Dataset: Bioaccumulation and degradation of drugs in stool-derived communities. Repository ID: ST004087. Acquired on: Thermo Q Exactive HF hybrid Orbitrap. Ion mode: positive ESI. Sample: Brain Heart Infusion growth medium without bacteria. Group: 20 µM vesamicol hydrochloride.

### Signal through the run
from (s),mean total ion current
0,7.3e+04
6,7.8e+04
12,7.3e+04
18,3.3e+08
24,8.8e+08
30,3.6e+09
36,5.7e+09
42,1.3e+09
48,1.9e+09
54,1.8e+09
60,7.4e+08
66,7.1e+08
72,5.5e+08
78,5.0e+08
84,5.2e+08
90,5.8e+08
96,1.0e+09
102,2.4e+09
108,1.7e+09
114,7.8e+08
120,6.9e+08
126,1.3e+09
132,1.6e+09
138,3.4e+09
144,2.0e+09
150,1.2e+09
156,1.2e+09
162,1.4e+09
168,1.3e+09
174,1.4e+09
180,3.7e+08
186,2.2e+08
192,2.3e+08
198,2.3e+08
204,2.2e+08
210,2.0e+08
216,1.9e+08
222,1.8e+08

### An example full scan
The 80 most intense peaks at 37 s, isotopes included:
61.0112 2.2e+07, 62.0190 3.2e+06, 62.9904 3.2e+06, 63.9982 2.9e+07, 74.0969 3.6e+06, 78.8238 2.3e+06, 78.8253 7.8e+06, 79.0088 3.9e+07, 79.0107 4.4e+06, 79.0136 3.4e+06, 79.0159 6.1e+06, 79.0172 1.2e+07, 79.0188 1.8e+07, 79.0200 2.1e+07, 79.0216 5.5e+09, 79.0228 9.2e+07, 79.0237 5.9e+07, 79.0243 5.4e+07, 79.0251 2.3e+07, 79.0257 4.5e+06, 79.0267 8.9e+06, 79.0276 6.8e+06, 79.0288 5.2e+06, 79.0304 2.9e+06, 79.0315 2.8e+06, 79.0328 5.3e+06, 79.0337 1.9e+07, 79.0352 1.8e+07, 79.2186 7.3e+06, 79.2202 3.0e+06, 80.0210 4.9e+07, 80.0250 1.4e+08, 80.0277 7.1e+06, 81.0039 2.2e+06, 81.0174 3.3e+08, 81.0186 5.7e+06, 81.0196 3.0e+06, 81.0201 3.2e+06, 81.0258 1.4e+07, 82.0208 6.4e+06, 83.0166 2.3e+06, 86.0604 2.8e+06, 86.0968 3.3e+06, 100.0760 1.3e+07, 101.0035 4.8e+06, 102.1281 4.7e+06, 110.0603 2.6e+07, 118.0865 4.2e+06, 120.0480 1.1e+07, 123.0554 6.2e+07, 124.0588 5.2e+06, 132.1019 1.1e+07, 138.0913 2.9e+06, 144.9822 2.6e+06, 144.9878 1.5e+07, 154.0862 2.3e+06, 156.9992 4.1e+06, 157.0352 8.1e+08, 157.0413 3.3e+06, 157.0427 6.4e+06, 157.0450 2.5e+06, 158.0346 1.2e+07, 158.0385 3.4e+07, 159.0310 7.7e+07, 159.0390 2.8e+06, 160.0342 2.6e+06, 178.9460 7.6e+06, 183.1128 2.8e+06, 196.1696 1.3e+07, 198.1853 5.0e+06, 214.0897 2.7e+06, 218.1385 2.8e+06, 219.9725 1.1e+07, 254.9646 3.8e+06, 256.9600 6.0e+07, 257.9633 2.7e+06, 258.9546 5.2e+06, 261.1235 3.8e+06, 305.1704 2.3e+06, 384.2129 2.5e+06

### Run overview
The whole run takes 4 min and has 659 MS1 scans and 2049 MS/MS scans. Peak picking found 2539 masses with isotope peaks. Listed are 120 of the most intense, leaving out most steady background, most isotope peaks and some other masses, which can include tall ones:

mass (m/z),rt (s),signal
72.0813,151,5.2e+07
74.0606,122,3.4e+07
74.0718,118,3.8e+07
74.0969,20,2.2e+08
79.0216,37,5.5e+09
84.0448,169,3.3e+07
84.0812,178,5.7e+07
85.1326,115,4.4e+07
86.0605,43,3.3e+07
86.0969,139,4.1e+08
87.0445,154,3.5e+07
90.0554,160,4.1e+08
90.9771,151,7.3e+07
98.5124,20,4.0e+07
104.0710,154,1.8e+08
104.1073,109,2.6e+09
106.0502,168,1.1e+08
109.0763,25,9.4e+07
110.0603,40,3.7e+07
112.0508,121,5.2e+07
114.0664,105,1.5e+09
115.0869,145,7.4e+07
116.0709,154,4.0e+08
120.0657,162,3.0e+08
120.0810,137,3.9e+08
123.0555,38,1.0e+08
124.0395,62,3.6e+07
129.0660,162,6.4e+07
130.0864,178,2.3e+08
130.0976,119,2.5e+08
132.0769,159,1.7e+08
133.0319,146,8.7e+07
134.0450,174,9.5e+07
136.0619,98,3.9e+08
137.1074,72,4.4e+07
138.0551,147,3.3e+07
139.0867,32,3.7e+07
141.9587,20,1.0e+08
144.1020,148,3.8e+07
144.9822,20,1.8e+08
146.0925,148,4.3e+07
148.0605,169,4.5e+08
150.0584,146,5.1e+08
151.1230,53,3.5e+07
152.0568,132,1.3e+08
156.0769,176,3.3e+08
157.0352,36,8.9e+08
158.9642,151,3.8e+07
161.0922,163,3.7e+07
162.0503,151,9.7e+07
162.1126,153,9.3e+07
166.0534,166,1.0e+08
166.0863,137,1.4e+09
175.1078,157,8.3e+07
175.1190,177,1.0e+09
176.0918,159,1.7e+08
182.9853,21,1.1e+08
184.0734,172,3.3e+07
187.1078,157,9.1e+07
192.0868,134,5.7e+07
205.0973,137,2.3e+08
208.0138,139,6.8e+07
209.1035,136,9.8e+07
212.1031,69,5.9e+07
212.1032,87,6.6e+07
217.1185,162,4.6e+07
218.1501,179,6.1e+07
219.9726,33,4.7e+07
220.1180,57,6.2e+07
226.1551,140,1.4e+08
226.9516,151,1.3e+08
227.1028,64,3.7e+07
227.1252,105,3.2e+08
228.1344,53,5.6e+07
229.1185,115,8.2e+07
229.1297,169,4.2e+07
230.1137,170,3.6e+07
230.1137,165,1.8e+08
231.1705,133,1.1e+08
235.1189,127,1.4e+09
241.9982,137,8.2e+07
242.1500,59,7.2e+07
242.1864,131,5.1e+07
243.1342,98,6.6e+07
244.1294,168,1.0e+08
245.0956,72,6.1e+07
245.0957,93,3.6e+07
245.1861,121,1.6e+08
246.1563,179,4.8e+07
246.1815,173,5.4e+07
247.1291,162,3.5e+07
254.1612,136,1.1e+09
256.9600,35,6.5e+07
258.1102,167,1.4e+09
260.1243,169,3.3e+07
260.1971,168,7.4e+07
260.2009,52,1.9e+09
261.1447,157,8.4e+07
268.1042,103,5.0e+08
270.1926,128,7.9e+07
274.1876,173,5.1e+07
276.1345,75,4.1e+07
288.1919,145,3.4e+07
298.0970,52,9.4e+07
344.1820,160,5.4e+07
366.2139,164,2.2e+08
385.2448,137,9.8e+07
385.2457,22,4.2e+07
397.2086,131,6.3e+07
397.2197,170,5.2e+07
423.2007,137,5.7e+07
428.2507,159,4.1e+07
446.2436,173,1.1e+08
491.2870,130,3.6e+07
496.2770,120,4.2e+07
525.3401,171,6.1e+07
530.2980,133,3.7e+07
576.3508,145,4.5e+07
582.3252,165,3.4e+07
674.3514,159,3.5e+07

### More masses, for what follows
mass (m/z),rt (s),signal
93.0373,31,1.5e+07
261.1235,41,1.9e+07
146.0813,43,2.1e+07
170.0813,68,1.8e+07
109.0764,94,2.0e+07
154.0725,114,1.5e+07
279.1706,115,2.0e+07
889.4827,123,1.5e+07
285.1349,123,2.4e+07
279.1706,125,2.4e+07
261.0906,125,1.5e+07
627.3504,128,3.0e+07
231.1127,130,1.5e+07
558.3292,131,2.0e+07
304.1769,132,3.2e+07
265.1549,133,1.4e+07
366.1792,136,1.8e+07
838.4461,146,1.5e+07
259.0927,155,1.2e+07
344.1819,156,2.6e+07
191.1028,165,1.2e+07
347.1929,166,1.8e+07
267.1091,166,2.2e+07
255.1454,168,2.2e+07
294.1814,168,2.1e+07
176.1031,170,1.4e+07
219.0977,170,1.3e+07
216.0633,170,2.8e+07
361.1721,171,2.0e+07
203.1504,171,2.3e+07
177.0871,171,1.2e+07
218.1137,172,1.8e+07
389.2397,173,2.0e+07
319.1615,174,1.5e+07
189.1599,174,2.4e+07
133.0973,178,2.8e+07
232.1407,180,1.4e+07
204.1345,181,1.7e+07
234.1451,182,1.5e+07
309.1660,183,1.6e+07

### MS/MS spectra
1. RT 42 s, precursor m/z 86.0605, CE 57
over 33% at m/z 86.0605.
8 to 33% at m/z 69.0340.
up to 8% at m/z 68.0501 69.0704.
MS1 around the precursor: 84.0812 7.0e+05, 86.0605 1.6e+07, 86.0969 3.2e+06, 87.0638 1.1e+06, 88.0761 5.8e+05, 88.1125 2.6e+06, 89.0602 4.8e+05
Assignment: [M+H]+ of C4H7NO; a weak lead is 2-Pyrrolidinone, OC1=NCCC1 or something close to it. Estimated probability 0.67.
Possible structures (probability):
- 2-Pyrrolidinone, OC1=NCCC1 as [M+H]+ (0.44)
- gamma-Aminobutyric acid, NCCCC(=O)O as [M+H-H2O]+ (0.05)
- not listed (0.51)

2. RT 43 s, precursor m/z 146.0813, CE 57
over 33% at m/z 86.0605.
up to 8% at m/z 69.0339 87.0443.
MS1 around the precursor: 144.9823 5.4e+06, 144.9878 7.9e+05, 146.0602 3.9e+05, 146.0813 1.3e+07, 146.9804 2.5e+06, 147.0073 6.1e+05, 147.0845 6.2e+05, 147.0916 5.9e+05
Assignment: Likely 4-acetamidobutanoate, CC(=O)NCCCC(=O)O (C6H11NO3, [M+H]+). Estimated probability 0.76.
Possible structures for C6H11NO3 [M+H]+ (probability):
- 4-acetamidobutanoate, CC(=O)NCCCC(=O)O (0.76)
- not listed (0.24)

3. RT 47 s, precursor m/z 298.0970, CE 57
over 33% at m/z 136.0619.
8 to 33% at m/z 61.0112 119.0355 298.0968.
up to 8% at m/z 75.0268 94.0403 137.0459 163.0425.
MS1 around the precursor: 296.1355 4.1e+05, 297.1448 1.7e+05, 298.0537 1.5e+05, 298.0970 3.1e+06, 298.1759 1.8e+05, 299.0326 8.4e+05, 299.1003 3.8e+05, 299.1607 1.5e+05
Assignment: Diagnostic: 136.0619 protonated adenine. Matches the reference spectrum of 5'-methylthioadenosine. Formula C11H15N5O3S, ion [M+H]+, structure n1cnc(N)c2ncn(C3OC(CSC)C(O)C3O)c12.

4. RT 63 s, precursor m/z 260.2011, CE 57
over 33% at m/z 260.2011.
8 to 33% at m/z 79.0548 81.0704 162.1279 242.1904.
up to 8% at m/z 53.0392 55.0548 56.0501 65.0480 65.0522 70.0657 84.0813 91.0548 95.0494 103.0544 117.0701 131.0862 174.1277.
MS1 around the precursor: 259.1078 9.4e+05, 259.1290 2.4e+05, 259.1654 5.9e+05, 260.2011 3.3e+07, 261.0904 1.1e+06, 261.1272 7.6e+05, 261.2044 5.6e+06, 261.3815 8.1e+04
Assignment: Neutral formula C17H25NO ([M+H]+); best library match Vesamicol, SMILES OC1CCCCC1N1CCC(c2ccccc2)CC1. Belongs to Piperidines.

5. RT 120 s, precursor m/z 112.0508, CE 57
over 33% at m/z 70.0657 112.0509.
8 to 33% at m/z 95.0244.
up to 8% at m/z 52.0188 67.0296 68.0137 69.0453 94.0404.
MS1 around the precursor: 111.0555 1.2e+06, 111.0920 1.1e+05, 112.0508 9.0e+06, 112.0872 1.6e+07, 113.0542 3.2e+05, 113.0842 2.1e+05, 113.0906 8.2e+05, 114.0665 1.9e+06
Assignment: Likely Cytosine, N=c1ccnc(O)[nH]1 (C4H5N3O, [M+H]+). The spectrum may be mixed.

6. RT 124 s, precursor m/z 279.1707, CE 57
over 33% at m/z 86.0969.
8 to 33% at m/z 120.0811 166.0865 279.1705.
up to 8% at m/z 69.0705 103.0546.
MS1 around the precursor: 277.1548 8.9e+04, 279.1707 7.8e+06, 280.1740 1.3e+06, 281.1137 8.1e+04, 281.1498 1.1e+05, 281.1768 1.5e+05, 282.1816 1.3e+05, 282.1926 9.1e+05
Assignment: [M+H]+ of C15H22N2O3; a weak lead is H-Leu-Phe-OH, CC(C)CC(N)C(=O)NC(Cc1ccccc1)C(=O)O or something close to it. Estimated probability 0.52. Class: Carboxylic acids and derivatives.

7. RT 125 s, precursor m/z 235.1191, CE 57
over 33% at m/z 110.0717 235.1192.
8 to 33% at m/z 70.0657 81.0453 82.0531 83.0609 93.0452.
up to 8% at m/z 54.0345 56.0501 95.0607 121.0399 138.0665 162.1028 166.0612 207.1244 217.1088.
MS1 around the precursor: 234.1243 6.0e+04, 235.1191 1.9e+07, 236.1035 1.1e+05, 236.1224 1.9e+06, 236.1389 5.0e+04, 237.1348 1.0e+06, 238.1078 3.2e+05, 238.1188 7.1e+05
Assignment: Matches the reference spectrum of Cyclo(his-pro). Formula C11H14N4O2, ion [M+H]+, structure O=C1NC(Cc2cnc[nH]2)C(=O)N2CCCC12. Class: Organic acids and derivatives / Carboxylic acids and derivatives.

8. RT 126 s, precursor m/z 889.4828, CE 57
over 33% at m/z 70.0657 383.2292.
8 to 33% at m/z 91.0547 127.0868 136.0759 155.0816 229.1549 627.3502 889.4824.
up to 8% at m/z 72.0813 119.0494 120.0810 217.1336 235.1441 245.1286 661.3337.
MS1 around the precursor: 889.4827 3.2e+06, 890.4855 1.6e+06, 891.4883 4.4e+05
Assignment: Fragments: 229.1549 C11H21N2O3+, 136.0759 C8H10NO+, 70.0657 C4H8N+. [M+H]+ of C46H64N8O10; a weak lead is CCC(C)C(NC(=O)C1CCCN1C(=O)CNC(=O)C1CCCN1C(=O)C(Cc1ccccc1)NC(=O)C1CCCN1C(=O)C(Cc1ccc(O)cc1)NC(=O)C(N)C(C)C)C(=O)O or something close to it. Estimated probability 0.52. Class: Carboxylic acids and derivatives.
Possible structures for C46H64N8O10 [M+H]+ (probability):
- CCC(C)C(NC(=O)C1CCCN1C(=O)CNC(=O)C1CCCN1C(=O)C(Cc1ccccc1)NC(=O)C1CCCN1C(=O)C(Cc1ccc(O)cc1)NC(=O)C(N)C(C)C)C(=O)O (0.23)
- CCC(C)C(NC(=O)C1CCCN1C(=O)CNC(=O)C1CCCN1C(=O)C(Cc1ccccc1)NC(=O)C1CCCN1C(=O)C(NC(=O)C(N)Cc1ccc(O)cc1)C(C)C)C(=O)O (in silico) (0.03)
- not listed (0.74)

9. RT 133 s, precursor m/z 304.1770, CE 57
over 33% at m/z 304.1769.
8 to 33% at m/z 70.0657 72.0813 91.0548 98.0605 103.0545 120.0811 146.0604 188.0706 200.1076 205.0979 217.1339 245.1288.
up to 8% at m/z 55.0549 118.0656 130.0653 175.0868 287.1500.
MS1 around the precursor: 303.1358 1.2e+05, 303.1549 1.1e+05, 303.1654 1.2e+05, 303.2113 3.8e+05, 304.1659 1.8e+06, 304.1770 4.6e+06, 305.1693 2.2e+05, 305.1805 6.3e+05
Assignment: [M+H]+ of C15H21N5O2; probably N=C(N)NCCCC1NC(=O)C(Cc2ccccc2)NC1=O or a near isomer. Estimated probability 0.71.

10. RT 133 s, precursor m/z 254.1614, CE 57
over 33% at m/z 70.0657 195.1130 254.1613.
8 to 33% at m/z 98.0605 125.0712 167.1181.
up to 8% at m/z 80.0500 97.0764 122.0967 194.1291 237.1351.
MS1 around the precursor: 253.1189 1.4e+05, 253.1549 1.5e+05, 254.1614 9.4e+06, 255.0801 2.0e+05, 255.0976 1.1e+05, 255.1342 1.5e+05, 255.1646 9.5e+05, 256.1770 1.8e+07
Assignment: [M+H]+ of C11H19N5O2; a weak lead is Verpacamide A, NC(N)=NCCCC1NC(=O)C2CCCN2C1=O or something close to it. Estimated probability 0.68.

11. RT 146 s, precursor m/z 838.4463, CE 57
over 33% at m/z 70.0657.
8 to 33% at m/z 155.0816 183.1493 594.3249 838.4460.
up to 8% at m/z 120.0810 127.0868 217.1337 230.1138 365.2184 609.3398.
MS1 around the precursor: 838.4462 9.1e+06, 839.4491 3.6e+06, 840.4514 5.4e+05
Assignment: Assigned product ions: 155.0816 C7H11N2O2+, 70.0657 C4H8N+. [M+H]+ of C41H59N9O10; a weak lead is CCC(C)C(NC(=O)C1CCCN1C(=O)CNC(=O)C1CCCN1C(=O)C(Cc1ccccc1)NC(=O)C1CCCN1)C(=O)N1CCCC1C(=O)NC(CC(N)=O)C(=O)O or something close to it. Estimated probability 0.50.
Possible structures for C41H59N9O10 [M+H]+ (probability):
- CCC(C)C(NC(=O)C1CCCN1C(=O)CNC(=O)C1CCCN1C(=O)C(Cc1ccccc1)NC(=O)C1CCCN1)C(=O)N1CCCC1C(=O)NC(CC(N)=O)C(=O)O (0.42)
- CC(C)CC(NC(=O)C1CCCN1C(=O)CNC(=O)C1CCCN1C(=O)C(Cc1ccccc1)NC(=O)C1CCCN1)C(=O)N1CCCC1C(=O)NC(CC(N)=O)C(=O)O (in silico) (0.03)
- not listed (0.55)

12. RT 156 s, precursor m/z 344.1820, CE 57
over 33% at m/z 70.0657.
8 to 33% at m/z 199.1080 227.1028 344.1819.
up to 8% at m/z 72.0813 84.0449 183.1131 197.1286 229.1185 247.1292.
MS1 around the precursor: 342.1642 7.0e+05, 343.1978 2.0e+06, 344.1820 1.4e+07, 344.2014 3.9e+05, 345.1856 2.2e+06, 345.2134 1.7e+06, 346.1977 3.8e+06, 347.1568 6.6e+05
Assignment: [M+H]+ of C15H25N3O6; probably Pro-Glu-Val, CC(C)C(NC(=O)C(CCC(=O)O)NC(=O)C1CCCN1)C(=O)O or a near isomer. Estimated probability 0.77.

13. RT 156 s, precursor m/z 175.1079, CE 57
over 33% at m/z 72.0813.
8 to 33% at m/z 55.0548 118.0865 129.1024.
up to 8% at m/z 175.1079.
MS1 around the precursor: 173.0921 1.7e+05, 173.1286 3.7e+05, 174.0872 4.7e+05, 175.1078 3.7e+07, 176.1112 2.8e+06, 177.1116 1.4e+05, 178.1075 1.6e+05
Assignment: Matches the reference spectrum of Gly-Val. Formula C7H14N2O3, ion [M+H]+, structure CC(C)C(N=C(O)CN)C(=O)O. (Organic acids and derivatives > Carboxylic acids and derivatives)

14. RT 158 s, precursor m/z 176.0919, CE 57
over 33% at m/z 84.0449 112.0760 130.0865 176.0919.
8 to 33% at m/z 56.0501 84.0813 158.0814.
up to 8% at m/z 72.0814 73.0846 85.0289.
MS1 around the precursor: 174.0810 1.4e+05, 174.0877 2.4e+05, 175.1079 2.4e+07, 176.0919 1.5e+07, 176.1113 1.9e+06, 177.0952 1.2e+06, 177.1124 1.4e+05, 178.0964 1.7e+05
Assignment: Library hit: CCNC(CCC(=O)O)C(=O)O; C7H13NO4; [M+H]+.

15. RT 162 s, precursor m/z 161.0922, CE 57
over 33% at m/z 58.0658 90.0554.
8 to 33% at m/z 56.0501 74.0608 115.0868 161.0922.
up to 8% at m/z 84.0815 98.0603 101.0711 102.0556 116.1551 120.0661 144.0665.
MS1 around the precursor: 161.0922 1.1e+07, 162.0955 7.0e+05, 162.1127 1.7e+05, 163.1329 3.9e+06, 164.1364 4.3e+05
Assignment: Fragment formulas: 90.0554 C3H8NO2+, 58.0658 C3H8N+. [M+H]+ of C6H12N2O3; probably alanyl-L-alanine, CC(N)C(=O)NC(C)C(=O)O or a near isomer. Estimated probability 0.71. Class: Carboxylic acids and derivatives.

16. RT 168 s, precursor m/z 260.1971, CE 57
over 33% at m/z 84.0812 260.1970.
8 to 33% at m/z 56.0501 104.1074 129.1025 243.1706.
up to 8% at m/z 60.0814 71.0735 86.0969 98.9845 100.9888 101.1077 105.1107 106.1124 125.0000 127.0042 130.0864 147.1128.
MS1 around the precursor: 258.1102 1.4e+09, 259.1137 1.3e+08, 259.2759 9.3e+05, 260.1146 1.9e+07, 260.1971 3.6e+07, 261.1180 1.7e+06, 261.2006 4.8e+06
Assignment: Losses: H3N (ammonia) to 243.1706. Marker ions: 86.0969 leucine/isoleucine immonium. C12H25N3O3, [M+H]+: H-Lys-Leu-OH or an isomer (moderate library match). CC(C)CC(NC(=O)C(N)CCCCN)C(=O)O. Compound class: Carboxylic acids and derivatives.

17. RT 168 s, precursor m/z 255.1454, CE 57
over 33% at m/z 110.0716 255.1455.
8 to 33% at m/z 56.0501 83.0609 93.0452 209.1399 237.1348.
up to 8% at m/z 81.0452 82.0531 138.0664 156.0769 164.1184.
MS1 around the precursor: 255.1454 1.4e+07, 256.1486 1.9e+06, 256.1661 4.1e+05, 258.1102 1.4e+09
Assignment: Level 3: C11H18N4O3 | [M+H]+ | histidyl-dl-valine or isomer | CC(C)C(NC(=O)C(N)Cc1cnc[nH]1)C(=O)O

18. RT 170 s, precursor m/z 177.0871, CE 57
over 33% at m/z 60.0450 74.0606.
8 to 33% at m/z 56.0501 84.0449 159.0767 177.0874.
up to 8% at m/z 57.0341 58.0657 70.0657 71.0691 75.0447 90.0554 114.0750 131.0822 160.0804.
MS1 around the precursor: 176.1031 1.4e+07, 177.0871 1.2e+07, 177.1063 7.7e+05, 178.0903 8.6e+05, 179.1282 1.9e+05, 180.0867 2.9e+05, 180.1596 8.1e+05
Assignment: [M+H]+ of C6H12N2O4; a weak lead is H-ser-ala-oh, CC(NC(=O)C(N)CO)C(=O)O or something close to it. Estimated probability 0.60. Class: Carboxylic acids and derivatives.

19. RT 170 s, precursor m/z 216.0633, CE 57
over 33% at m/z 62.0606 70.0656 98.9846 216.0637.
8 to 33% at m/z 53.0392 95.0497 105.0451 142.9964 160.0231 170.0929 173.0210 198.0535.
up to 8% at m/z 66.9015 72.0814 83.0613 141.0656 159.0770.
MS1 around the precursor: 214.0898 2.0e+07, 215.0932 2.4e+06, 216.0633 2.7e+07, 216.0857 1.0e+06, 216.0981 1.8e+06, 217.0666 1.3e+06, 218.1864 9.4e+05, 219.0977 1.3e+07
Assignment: Likely glycerol-3-phosphoethanolamine, NCCOP(=O)(O)OCC(O)CO (C5H14NO6P, [M+H]+). Estimated probability 0.87.
Possible structures for C5H14NO6P [M+H]+ (probability):
- glycerol-3-phosphoethanolamine, NCCOP(=O)(O)OCC(O)CO (0.87)
- not listed (0.13)

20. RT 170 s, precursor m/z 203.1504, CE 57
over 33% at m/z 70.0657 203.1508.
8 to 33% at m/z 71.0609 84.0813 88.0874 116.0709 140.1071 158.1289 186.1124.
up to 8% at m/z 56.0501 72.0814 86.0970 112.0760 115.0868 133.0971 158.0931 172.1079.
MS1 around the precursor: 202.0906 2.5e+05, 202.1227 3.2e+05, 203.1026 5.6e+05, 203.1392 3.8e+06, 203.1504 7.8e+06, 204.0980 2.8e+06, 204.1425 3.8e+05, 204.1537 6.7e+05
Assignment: Assigned product ions: 116.0709 C5H10NO2+, 71.0609 C3H7N2+, 70.0657 C4H8N+. Level 3: C8H18N4O2 | [M+H]+ | Symmetric dimethylarginine or isomer | CN=C(NC)NCCCC(N)C(=O)O The spectrum does not separate it from N,N-dimethylarginine (CN(C)C(=N)NCCCC(N)C(=O)O). Belongs to Organic acids and derivatives / Carboxylic acids and derivatives.

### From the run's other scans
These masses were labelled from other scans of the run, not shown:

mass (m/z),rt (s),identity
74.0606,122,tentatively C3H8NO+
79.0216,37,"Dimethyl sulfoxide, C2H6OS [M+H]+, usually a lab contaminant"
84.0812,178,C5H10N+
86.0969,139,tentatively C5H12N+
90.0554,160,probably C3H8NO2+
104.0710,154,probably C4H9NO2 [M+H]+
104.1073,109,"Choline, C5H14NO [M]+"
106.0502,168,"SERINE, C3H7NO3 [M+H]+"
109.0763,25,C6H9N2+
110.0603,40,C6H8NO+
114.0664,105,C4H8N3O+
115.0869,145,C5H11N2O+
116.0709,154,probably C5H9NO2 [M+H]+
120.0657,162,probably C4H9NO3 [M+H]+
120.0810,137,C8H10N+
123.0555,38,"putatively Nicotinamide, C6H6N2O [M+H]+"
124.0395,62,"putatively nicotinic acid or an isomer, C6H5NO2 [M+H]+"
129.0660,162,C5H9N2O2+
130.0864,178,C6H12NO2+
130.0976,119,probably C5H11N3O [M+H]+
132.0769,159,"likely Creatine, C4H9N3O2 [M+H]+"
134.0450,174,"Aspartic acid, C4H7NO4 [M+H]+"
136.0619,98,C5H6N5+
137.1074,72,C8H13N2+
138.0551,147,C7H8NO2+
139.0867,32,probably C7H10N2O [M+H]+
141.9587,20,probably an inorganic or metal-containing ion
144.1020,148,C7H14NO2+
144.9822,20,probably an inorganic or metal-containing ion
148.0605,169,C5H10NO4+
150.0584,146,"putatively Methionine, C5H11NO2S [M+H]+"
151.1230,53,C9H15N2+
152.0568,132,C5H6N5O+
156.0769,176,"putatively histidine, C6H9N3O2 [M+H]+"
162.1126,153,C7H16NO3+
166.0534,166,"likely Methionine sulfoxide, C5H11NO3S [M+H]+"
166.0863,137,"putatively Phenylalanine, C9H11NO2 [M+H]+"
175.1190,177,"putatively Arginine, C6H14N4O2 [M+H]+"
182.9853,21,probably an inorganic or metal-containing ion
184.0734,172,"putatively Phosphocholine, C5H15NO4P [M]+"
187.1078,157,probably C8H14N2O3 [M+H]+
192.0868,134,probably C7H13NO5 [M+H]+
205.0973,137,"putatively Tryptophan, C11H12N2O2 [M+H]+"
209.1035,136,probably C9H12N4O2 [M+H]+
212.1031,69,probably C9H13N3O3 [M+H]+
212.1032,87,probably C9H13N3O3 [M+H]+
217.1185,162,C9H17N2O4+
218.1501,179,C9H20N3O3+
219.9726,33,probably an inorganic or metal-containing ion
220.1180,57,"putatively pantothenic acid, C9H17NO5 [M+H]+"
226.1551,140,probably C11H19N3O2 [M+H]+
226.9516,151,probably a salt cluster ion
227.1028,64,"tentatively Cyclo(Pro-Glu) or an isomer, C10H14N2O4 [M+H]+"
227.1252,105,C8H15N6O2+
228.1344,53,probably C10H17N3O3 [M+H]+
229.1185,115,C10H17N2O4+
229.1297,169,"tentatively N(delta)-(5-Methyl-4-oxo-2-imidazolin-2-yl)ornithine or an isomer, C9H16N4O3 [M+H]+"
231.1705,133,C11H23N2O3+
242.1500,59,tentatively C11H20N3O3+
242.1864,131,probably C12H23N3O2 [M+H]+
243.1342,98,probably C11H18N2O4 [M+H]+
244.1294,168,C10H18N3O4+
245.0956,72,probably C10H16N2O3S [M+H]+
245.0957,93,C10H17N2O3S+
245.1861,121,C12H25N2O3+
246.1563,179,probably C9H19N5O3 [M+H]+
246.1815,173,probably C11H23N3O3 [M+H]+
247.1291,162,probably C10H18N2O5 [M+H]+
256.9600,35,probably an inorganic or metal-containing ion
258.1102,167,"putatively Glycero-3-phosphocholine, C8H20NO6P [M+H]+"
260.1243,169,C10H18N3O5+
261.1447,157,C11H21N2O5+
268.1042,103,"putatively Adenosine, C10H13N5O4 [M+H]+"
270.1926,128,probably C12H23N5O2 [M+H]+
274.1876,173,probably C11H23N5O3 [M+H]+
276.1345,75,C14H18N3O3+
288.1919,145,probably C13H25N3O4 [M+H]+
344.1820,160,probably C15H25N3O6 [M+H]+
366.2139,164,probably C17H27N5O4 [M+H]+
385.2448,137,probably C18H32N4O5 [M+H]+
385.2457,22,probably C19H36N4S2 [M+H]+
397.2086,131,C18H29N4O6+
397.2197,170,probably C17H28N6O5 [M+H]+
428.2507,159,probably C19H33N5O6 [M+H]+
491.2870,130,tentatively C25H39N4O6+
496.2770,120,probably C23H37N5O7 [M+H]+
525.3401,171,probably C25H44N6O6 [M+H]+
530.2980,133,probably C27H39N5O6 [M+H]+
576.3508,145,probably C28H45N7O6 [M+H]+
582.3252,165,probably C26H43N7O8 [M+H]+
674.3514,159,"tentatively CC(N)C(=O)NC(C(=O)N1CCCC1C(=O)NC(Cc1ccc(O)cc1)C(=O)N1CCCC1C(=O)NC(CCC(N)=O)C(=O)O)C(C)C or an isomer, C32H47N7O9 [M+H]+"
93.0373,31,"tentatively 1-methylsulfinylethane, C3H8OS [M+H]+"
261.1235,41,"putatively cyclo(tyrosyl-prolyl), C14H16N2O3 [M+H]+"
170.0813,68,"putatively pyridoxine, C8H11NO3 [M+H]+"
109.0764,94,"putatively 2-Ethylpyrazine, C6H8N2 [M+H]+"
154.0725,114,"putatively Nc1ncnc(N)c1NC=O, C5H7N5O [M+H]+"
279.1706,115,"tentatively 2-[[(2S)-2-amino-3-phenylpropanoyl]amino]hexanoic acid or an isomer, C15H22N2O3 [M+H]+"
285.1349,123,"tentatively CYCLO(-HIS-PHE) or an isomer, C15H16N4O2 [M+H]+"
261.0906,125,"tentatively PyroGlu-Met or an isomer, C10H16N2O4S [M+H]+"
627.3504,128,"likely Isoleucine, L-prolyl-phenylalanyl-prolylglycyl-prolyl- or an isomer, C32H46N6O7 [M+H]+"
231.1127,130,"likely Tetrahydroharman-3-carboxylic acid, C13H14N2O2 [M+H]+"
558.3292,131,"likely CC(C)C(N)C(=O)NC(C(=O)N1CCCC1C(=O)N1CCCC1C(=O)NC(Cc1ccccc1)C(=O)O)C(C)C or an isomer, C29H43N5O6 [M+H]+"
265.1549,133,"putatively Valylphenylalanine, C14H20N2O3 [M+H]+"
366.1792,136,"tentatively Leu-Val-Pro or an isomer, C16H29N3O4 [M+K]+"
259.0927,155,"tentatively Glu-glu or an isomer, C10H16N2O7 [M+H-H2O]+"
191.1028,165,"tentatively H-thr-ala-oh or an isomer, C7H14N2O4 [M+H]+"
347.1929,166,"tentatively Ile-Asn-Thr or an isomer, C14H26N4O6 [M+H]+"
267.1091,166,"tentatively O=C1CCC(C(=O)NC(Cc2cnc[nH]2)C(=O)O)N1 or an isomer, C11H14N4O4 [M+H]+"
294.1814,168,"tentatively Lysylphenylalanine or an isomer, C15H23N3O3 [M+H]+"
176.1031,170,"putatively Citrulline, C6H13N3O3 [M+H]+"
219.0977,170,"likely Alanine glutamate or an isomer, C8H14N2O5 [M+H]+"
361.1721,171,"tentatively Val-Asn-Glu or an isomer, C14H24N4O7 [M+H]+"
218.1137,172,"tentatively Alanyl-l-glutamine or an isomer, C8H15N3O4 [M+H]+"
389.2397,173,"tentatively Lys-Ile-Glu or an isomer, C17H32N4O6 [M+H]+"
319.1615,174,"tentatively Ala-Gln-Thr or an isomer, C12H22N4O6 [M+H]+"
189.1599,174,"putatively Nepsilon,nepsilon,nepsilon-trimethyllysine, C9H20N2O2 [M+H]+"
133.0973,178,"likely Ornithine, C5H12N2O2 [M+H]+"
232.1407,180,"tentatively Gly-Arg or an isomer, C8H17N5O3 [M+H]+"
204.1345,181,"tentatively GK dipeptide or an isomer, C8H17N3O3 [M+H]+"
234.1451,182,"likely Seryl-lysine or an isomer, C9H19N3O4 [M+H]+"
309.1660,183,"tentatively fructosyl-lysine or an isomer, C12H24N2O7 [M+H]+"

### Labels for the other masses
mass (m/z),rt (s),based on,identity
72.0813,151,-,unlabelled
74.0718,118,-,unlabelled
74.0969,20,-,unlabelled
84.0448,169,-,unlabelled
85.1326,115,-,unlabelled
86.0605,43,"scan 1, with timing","tentatively 2-Pyrrolidinone or an isomer, C4H7NO [M+H]+, though it may just be an in-source fragment of the molecule that gives 146.0813 (likely 4-acetamidobutanoate)"
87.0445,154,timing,probably [M+H-NH3]+ of the molecule that gives 104.0710 (C4H9NO2)
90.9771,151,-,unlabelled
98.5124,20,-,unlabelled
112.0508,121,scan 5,"likely Cytosine, C4H5N3O [M+H]+ (the spectrum may be mixed)"
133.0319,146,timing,probably [M+H-NH3]+ of the molecule that gives 150.0584 (putatively Methionine)
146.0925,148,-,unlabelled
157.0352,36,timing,"probably [2M+H]+ of the molecule that gives 79.0216 (Dimethyl sulfoxide), usually a lab contaminant"
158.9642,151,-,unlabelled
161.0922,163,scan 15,"likely alanyl-L-alanine or an isomer, C6H12N2O3 [M+H]+"
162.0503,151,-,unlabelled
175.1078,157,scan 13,"putatively Gly-Val, C7H14N2O3 [M+H]+"
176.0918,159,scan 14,"putatively CCNC(CCC(=O)O)C(=O)O, C7H13NO4 [M+H]+"
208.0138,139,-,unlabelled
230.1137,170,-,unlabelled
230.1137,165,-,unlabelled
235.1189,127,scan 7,"putatively Cyclo(his-pro), C11H14N4O2 [M+H]+"
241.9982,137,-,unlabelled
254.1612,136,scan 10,"tentatively Verpacamide A or an isomer, C11H19N5O2 [M+H]+"
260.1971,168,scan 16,"tentatively H-Lys-Leu-OH or an isomer, C12H25N3O3 [M+H]+"
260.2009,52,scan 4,"putatively Vesamicol, C17H25NO [M+H]+"
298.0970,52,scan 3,"putatively 5'-methylthioadenosine, C11H15N5O3S [M+H]+"
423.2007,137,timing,probably [M+K]+ of the molecule that gives 385.2448 (C18H32N4O5)
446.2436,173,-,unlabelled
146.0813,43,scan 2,"likely 4-acetamidobutanoate, C6H11NO3 [M+H]+"
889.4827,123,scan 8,"tentatively CCC(C)C(NC(=O)C1CCCN1C(=O)CNC(=O)C1CCCN1C(=O)C(Cc1ccccc1)NC(=O)C1CCCN1C(=O)C(Cc1ccc(O)cc1)NC(=O)C(N)C(C)C)C(=O)O or an isomer, C46H64N8O10 [M+H]+"
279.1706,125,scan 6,"tentatively H-Leu-Phe-OH or an isomer, C15H22N2O3 [M+H]+"
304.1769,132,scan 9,"likely N=C(N)NCCCC1NC(=O)C(Cc2ccccc2)NC1=O or an isomer, C15H21N5O2 [M+H]+"
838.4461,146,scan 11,"tentatively CCC(C)C(NC(=O)C1CCCN1C(=O)CNC(=O)C1CCCN1C(=O)C(Cc1ccccc1)NC(=O)C1CCCN1)C(=O)N1CCCC1C(=O)NC(CC(N)=O)C(=O)O or an isomer, C41H59N9O10 [M+H]+"
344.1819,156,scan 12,"likely Pro-Glu-Val or an isomer, C15H25N3O6 [M+H]+"
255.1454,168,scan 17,"tentatively histidyl-dl-valine or an isomer, C11H18N4O3 [M+H]+"
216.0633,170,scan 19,"likely glycerol-3-phosphoethanolamine, C5H14NO6P [M+H]+"
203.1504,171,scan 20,"tentatively Symmetric dimethylarginine or an isomer, C8H18N4O2 [M+H]+"
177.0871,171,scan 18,"tentatively H-ser-ala-oh or an isomer, C6H12N2O4 [M+H]+"

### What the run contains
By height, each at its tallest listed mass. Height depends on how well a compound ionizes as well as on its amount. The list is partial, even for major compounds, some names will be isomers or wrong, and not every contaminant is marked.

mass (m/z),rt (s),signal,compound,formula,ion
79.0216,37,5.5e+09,"Dimethyl sulfoxide, usually a lab contaminant",C2H6OS,[M+H]+
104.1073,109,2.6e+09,Choline,C5H14NO,[M]+
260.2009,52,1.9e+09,putatively Vesamicol,C17H25NO,[M+H]+
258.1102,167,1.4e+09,putatively Glycero-3-phosphocholine,C8H20NO6P,[M+H]+
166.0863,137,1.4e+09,putatively Phenylalanine,C9H11NO2,[M+H]+
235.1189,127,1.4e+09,putatively Cyclo(his-pro),C11H14N4O2,[M+H]+
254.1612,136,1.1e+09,tentatively Verpacamide A or an isomer,C11H19N5O2,[M+H]+
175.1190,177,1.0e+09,putatively Arginine,C6H14N4O2,[M+H]+
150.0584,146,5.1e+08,putatively Methionine,C5H11NO2S,[M+H]+
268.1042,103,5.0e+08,putatively Adenosine,C10H13N5O4,[M+H]+
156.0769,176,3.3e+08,putatively histidine,C6H9N3O2,[M+H]+
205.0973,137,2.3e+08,putatively Tryptophan,C11H12N2O2,[M+H]+
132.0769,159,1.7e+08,likely Creatine,C4H9N3O2,[M+H]+
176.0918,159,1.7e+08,putatively CCNC(CCC(=O)O)C(=O)O,C7H13NO4,[M+H]+
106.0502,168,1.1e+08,SERINE,C3H7NO3,[M+H]+
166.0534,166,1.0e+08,likely Methionine sulfoxide,C5H11NO3S,[M+H]+
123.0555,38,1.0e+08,putatively Nicotinamide,C6H6N2O,[M+H]+
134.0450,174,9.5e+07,Aspartic acid,C4H7NO4,[M+H]+
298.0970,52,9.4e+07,putatively 5'-methylthioadenosine,C11H15N5O3S,[M+H]+
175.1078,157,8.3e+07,putatively Gly-Val,C7H14N2O3,[M+H]+
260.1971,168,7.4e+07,tentatively H-Lys-Leu-OH or an isomer,C12H25N3O3,[M+H]+
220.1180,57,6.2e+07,putatively pantothenic acid,C9H17NO5,[M+H]+
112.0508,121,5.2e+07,likely Cytosine (the spectrum may be mixed),C4H5N3O,[M+H]+
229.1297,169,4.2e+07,tentatively N(delta)-(5-Methyl-4-oxo-2-imidazolin-2-yl)ornithine or an isomer,C9H16N4O3,[M+H]+
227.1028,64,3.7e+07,tentatively Cyclo(Pro-Glu) or an isomer,C10H14N2O4,[M+H]+
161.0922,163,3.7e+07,likely alanyl-L-alanine or an isomer,C6H12N2O3,[M+H]+
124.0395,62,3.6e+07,putatively nicotinic acid or an isomer,C6H5NO2,[M+H]+
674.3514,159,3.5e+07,tentatively CC(N)C(=O)NC(C(=O)N1CCCC1C(=O)NC(Cc1ccc(O)cc1)C(=O)N1CCCC1C(=O)NC(CCC(N)=O)C(=O)O)C(C)C or an isomer,C32H47N7O9,[M+H]+
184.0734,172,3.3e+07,putatively Phosphocholine,C5H15NO4P,[M]+
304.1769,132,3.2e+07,likely N=C(N)NCCCC1NC(=O)C(Cc2ccccc2)NC1=O or an isomer,C15H21N5O2,[M+H]+
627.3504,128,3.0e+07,"likely Isoleucine, L-prolyl-phenylalanyl-prolylglycyl-prolyl- or an isomer",C32H46N6O7,[M+H]+
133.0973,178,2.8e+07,likely Ornithine,C5H12N2O2,[M+H]+
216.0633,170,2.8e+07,likely glycerol-3-phosphoethanolamine,C5H14NO6P,[M+H]+
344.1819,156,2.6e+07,likely Pro-Glu-Val or an isomer,C15H25N3O6,[M+H]+
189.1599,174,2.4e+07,"putatively Nepsilon,nepsilon,nepsilon-trimethyllysine",C9H20N2O2,[M+H]+
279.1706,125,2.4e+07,tentatively H-Leu-Phe-OH or an isomer,C15H22N2O3,[M+H]+
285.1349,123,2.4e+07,tentatively CYCLO(-HIS-PHE) or an isomer,C15H16N4O2,[M+H]+
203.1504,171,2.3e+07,tentatively Symmetric dimethylarginine or an isomer,C8H18N4O2,[M+H]+
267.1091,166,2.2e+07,tentatively O=C1CCC(C(=O)NC(Cc2cnc[nH]2)C(=O)O)N1 or an isomer,C11H14N4O4,[M+H]+
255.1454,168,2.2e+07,tentatively histidyl-dl-valine or an isomer,C11H18N4O3,[M+H]+
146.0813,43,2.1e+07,likely 4-acetamidobutanoate,C6H11NO3,[M+H]+
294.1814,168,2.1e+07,tentatively Lysylphenylalanine or an isomer,C15H23N3O3,[M+H]+
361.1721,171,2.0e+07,tentatively Val-Asn-Glu or an isomer,C14H24N4O7,[M+H]+
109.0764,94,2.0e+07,putatively 2-Ethylpyrazine,C6H8N2,[M+H]+
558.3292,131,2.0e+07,likely CC(C)C(N)C(=O)NC(C(=O)N1CCCC1C(=O)N1CCCC1C(=O)NC(Cc1ccccc1)C(=O)O)C(C)C or an isomer,C29H43N5O6,[M+H]+
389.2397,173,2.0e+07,tentatively Lys-Ile-Glu or an isomer,C17H32N4O6,[M+H]+
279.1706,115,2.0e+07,tentatively 2-[[(2S)-2-amino-3-phenylpropanoyl]amino]hexanoic acid or an isomer,C15H22N2O3,[M+H]+
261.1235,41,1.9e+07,putatively cyclo(tyrosyl-prolyl),C14H16N2O3,[M+H]+
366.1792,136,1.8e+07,tentatively Leu-Val-Pro or an isomer,C16H29N3O4,[M+K]+
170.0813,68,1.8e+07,putatively pyridoxine,C8H11NO3,[M+H]+
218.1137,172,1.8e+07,tentatively Alanyl-l-glutamine or an isomer,C8H15N3O4,[M+H]+
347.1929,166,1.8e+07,tentatively Ile-Asn-Thr or an isomer,C14H26N4O6,[M+H]+
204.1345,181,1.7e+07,tentatively GK dipeptide or an isomer,C8H17N3O3,[M+H]+
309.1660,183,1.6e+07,tentatively fructosyl-lysine or an isomer,C12H24N2O7,[M+H]+
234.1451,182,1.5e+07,likely Seryl-lysine or an isomer,C9H19N3O4,[M+H]+
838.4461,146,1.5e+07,tentatively CCC(C)C(NC(=O)C1CCCN1C(=O)CNC(=O)C1CCCN1C(=O)C(Cc1ccccc1)NC(=O)C1CCCN1)C(=O)N1CCCC1C(=O)NC(CC(N)=O)C(=O)O or an isomer,C41H59N9O10,[M+H]+
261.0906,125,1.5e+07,tentatively PyroGlu-Met or an isomer,C10H16N2O4S,[M+H]+
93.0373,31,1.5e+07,tentatively 1-methylsulfinylethane,C3H8OS,[M+H]+
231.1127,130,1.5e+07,likely Tetrahydroharman-3-carboxylic acid,C13H14N2O2,[M+H]+
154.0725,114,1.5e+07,putatively Nc1ncnc(N)c1NC=O,C5H7N5O,[M+H]+
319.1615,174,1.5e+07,tentatively Ala-Gln-Thr or an isomer,C12H22N4O6,[M+H]+
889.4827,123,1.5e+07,tentatively CCC(C)C(NC(=O)C1CCCN1C(=O)CNC(=O)C1CCCN1C(=O)C(Cc1ccccc1)NC(=O)C1CCCN1C(=O)C(Cc1ccc(O)cc1)NC(=O)C(N)C(C)C)C(=O)O or an isomer,C46H64N8O10,[M+H]+
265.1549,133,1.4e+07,putatively Valylphenylalanine,C14H20N2O3,[M+H]+
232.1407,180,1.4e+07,tentatively Gly-Arg or an isomer,C8H17N5O3,[M+H]+
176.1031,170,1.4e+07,putatively Citrulline,C6H13N3O3,[M+H]+
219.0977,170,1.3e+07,likely Alanine glutamate or an isomer,C8H14N2O5,[M+H]+
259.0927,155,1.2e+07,tentatively Glu-glu or an isomer,C10H16N2O7,[M+H-H2O]+
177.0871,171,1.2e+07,tentatively H-ser-ala-oh or an isomer,C6H12N2O4,[M+H]+
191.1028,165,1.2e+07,tentatively H-thr-ala-oh or an isomer,C7H14N2O4,[M+H]+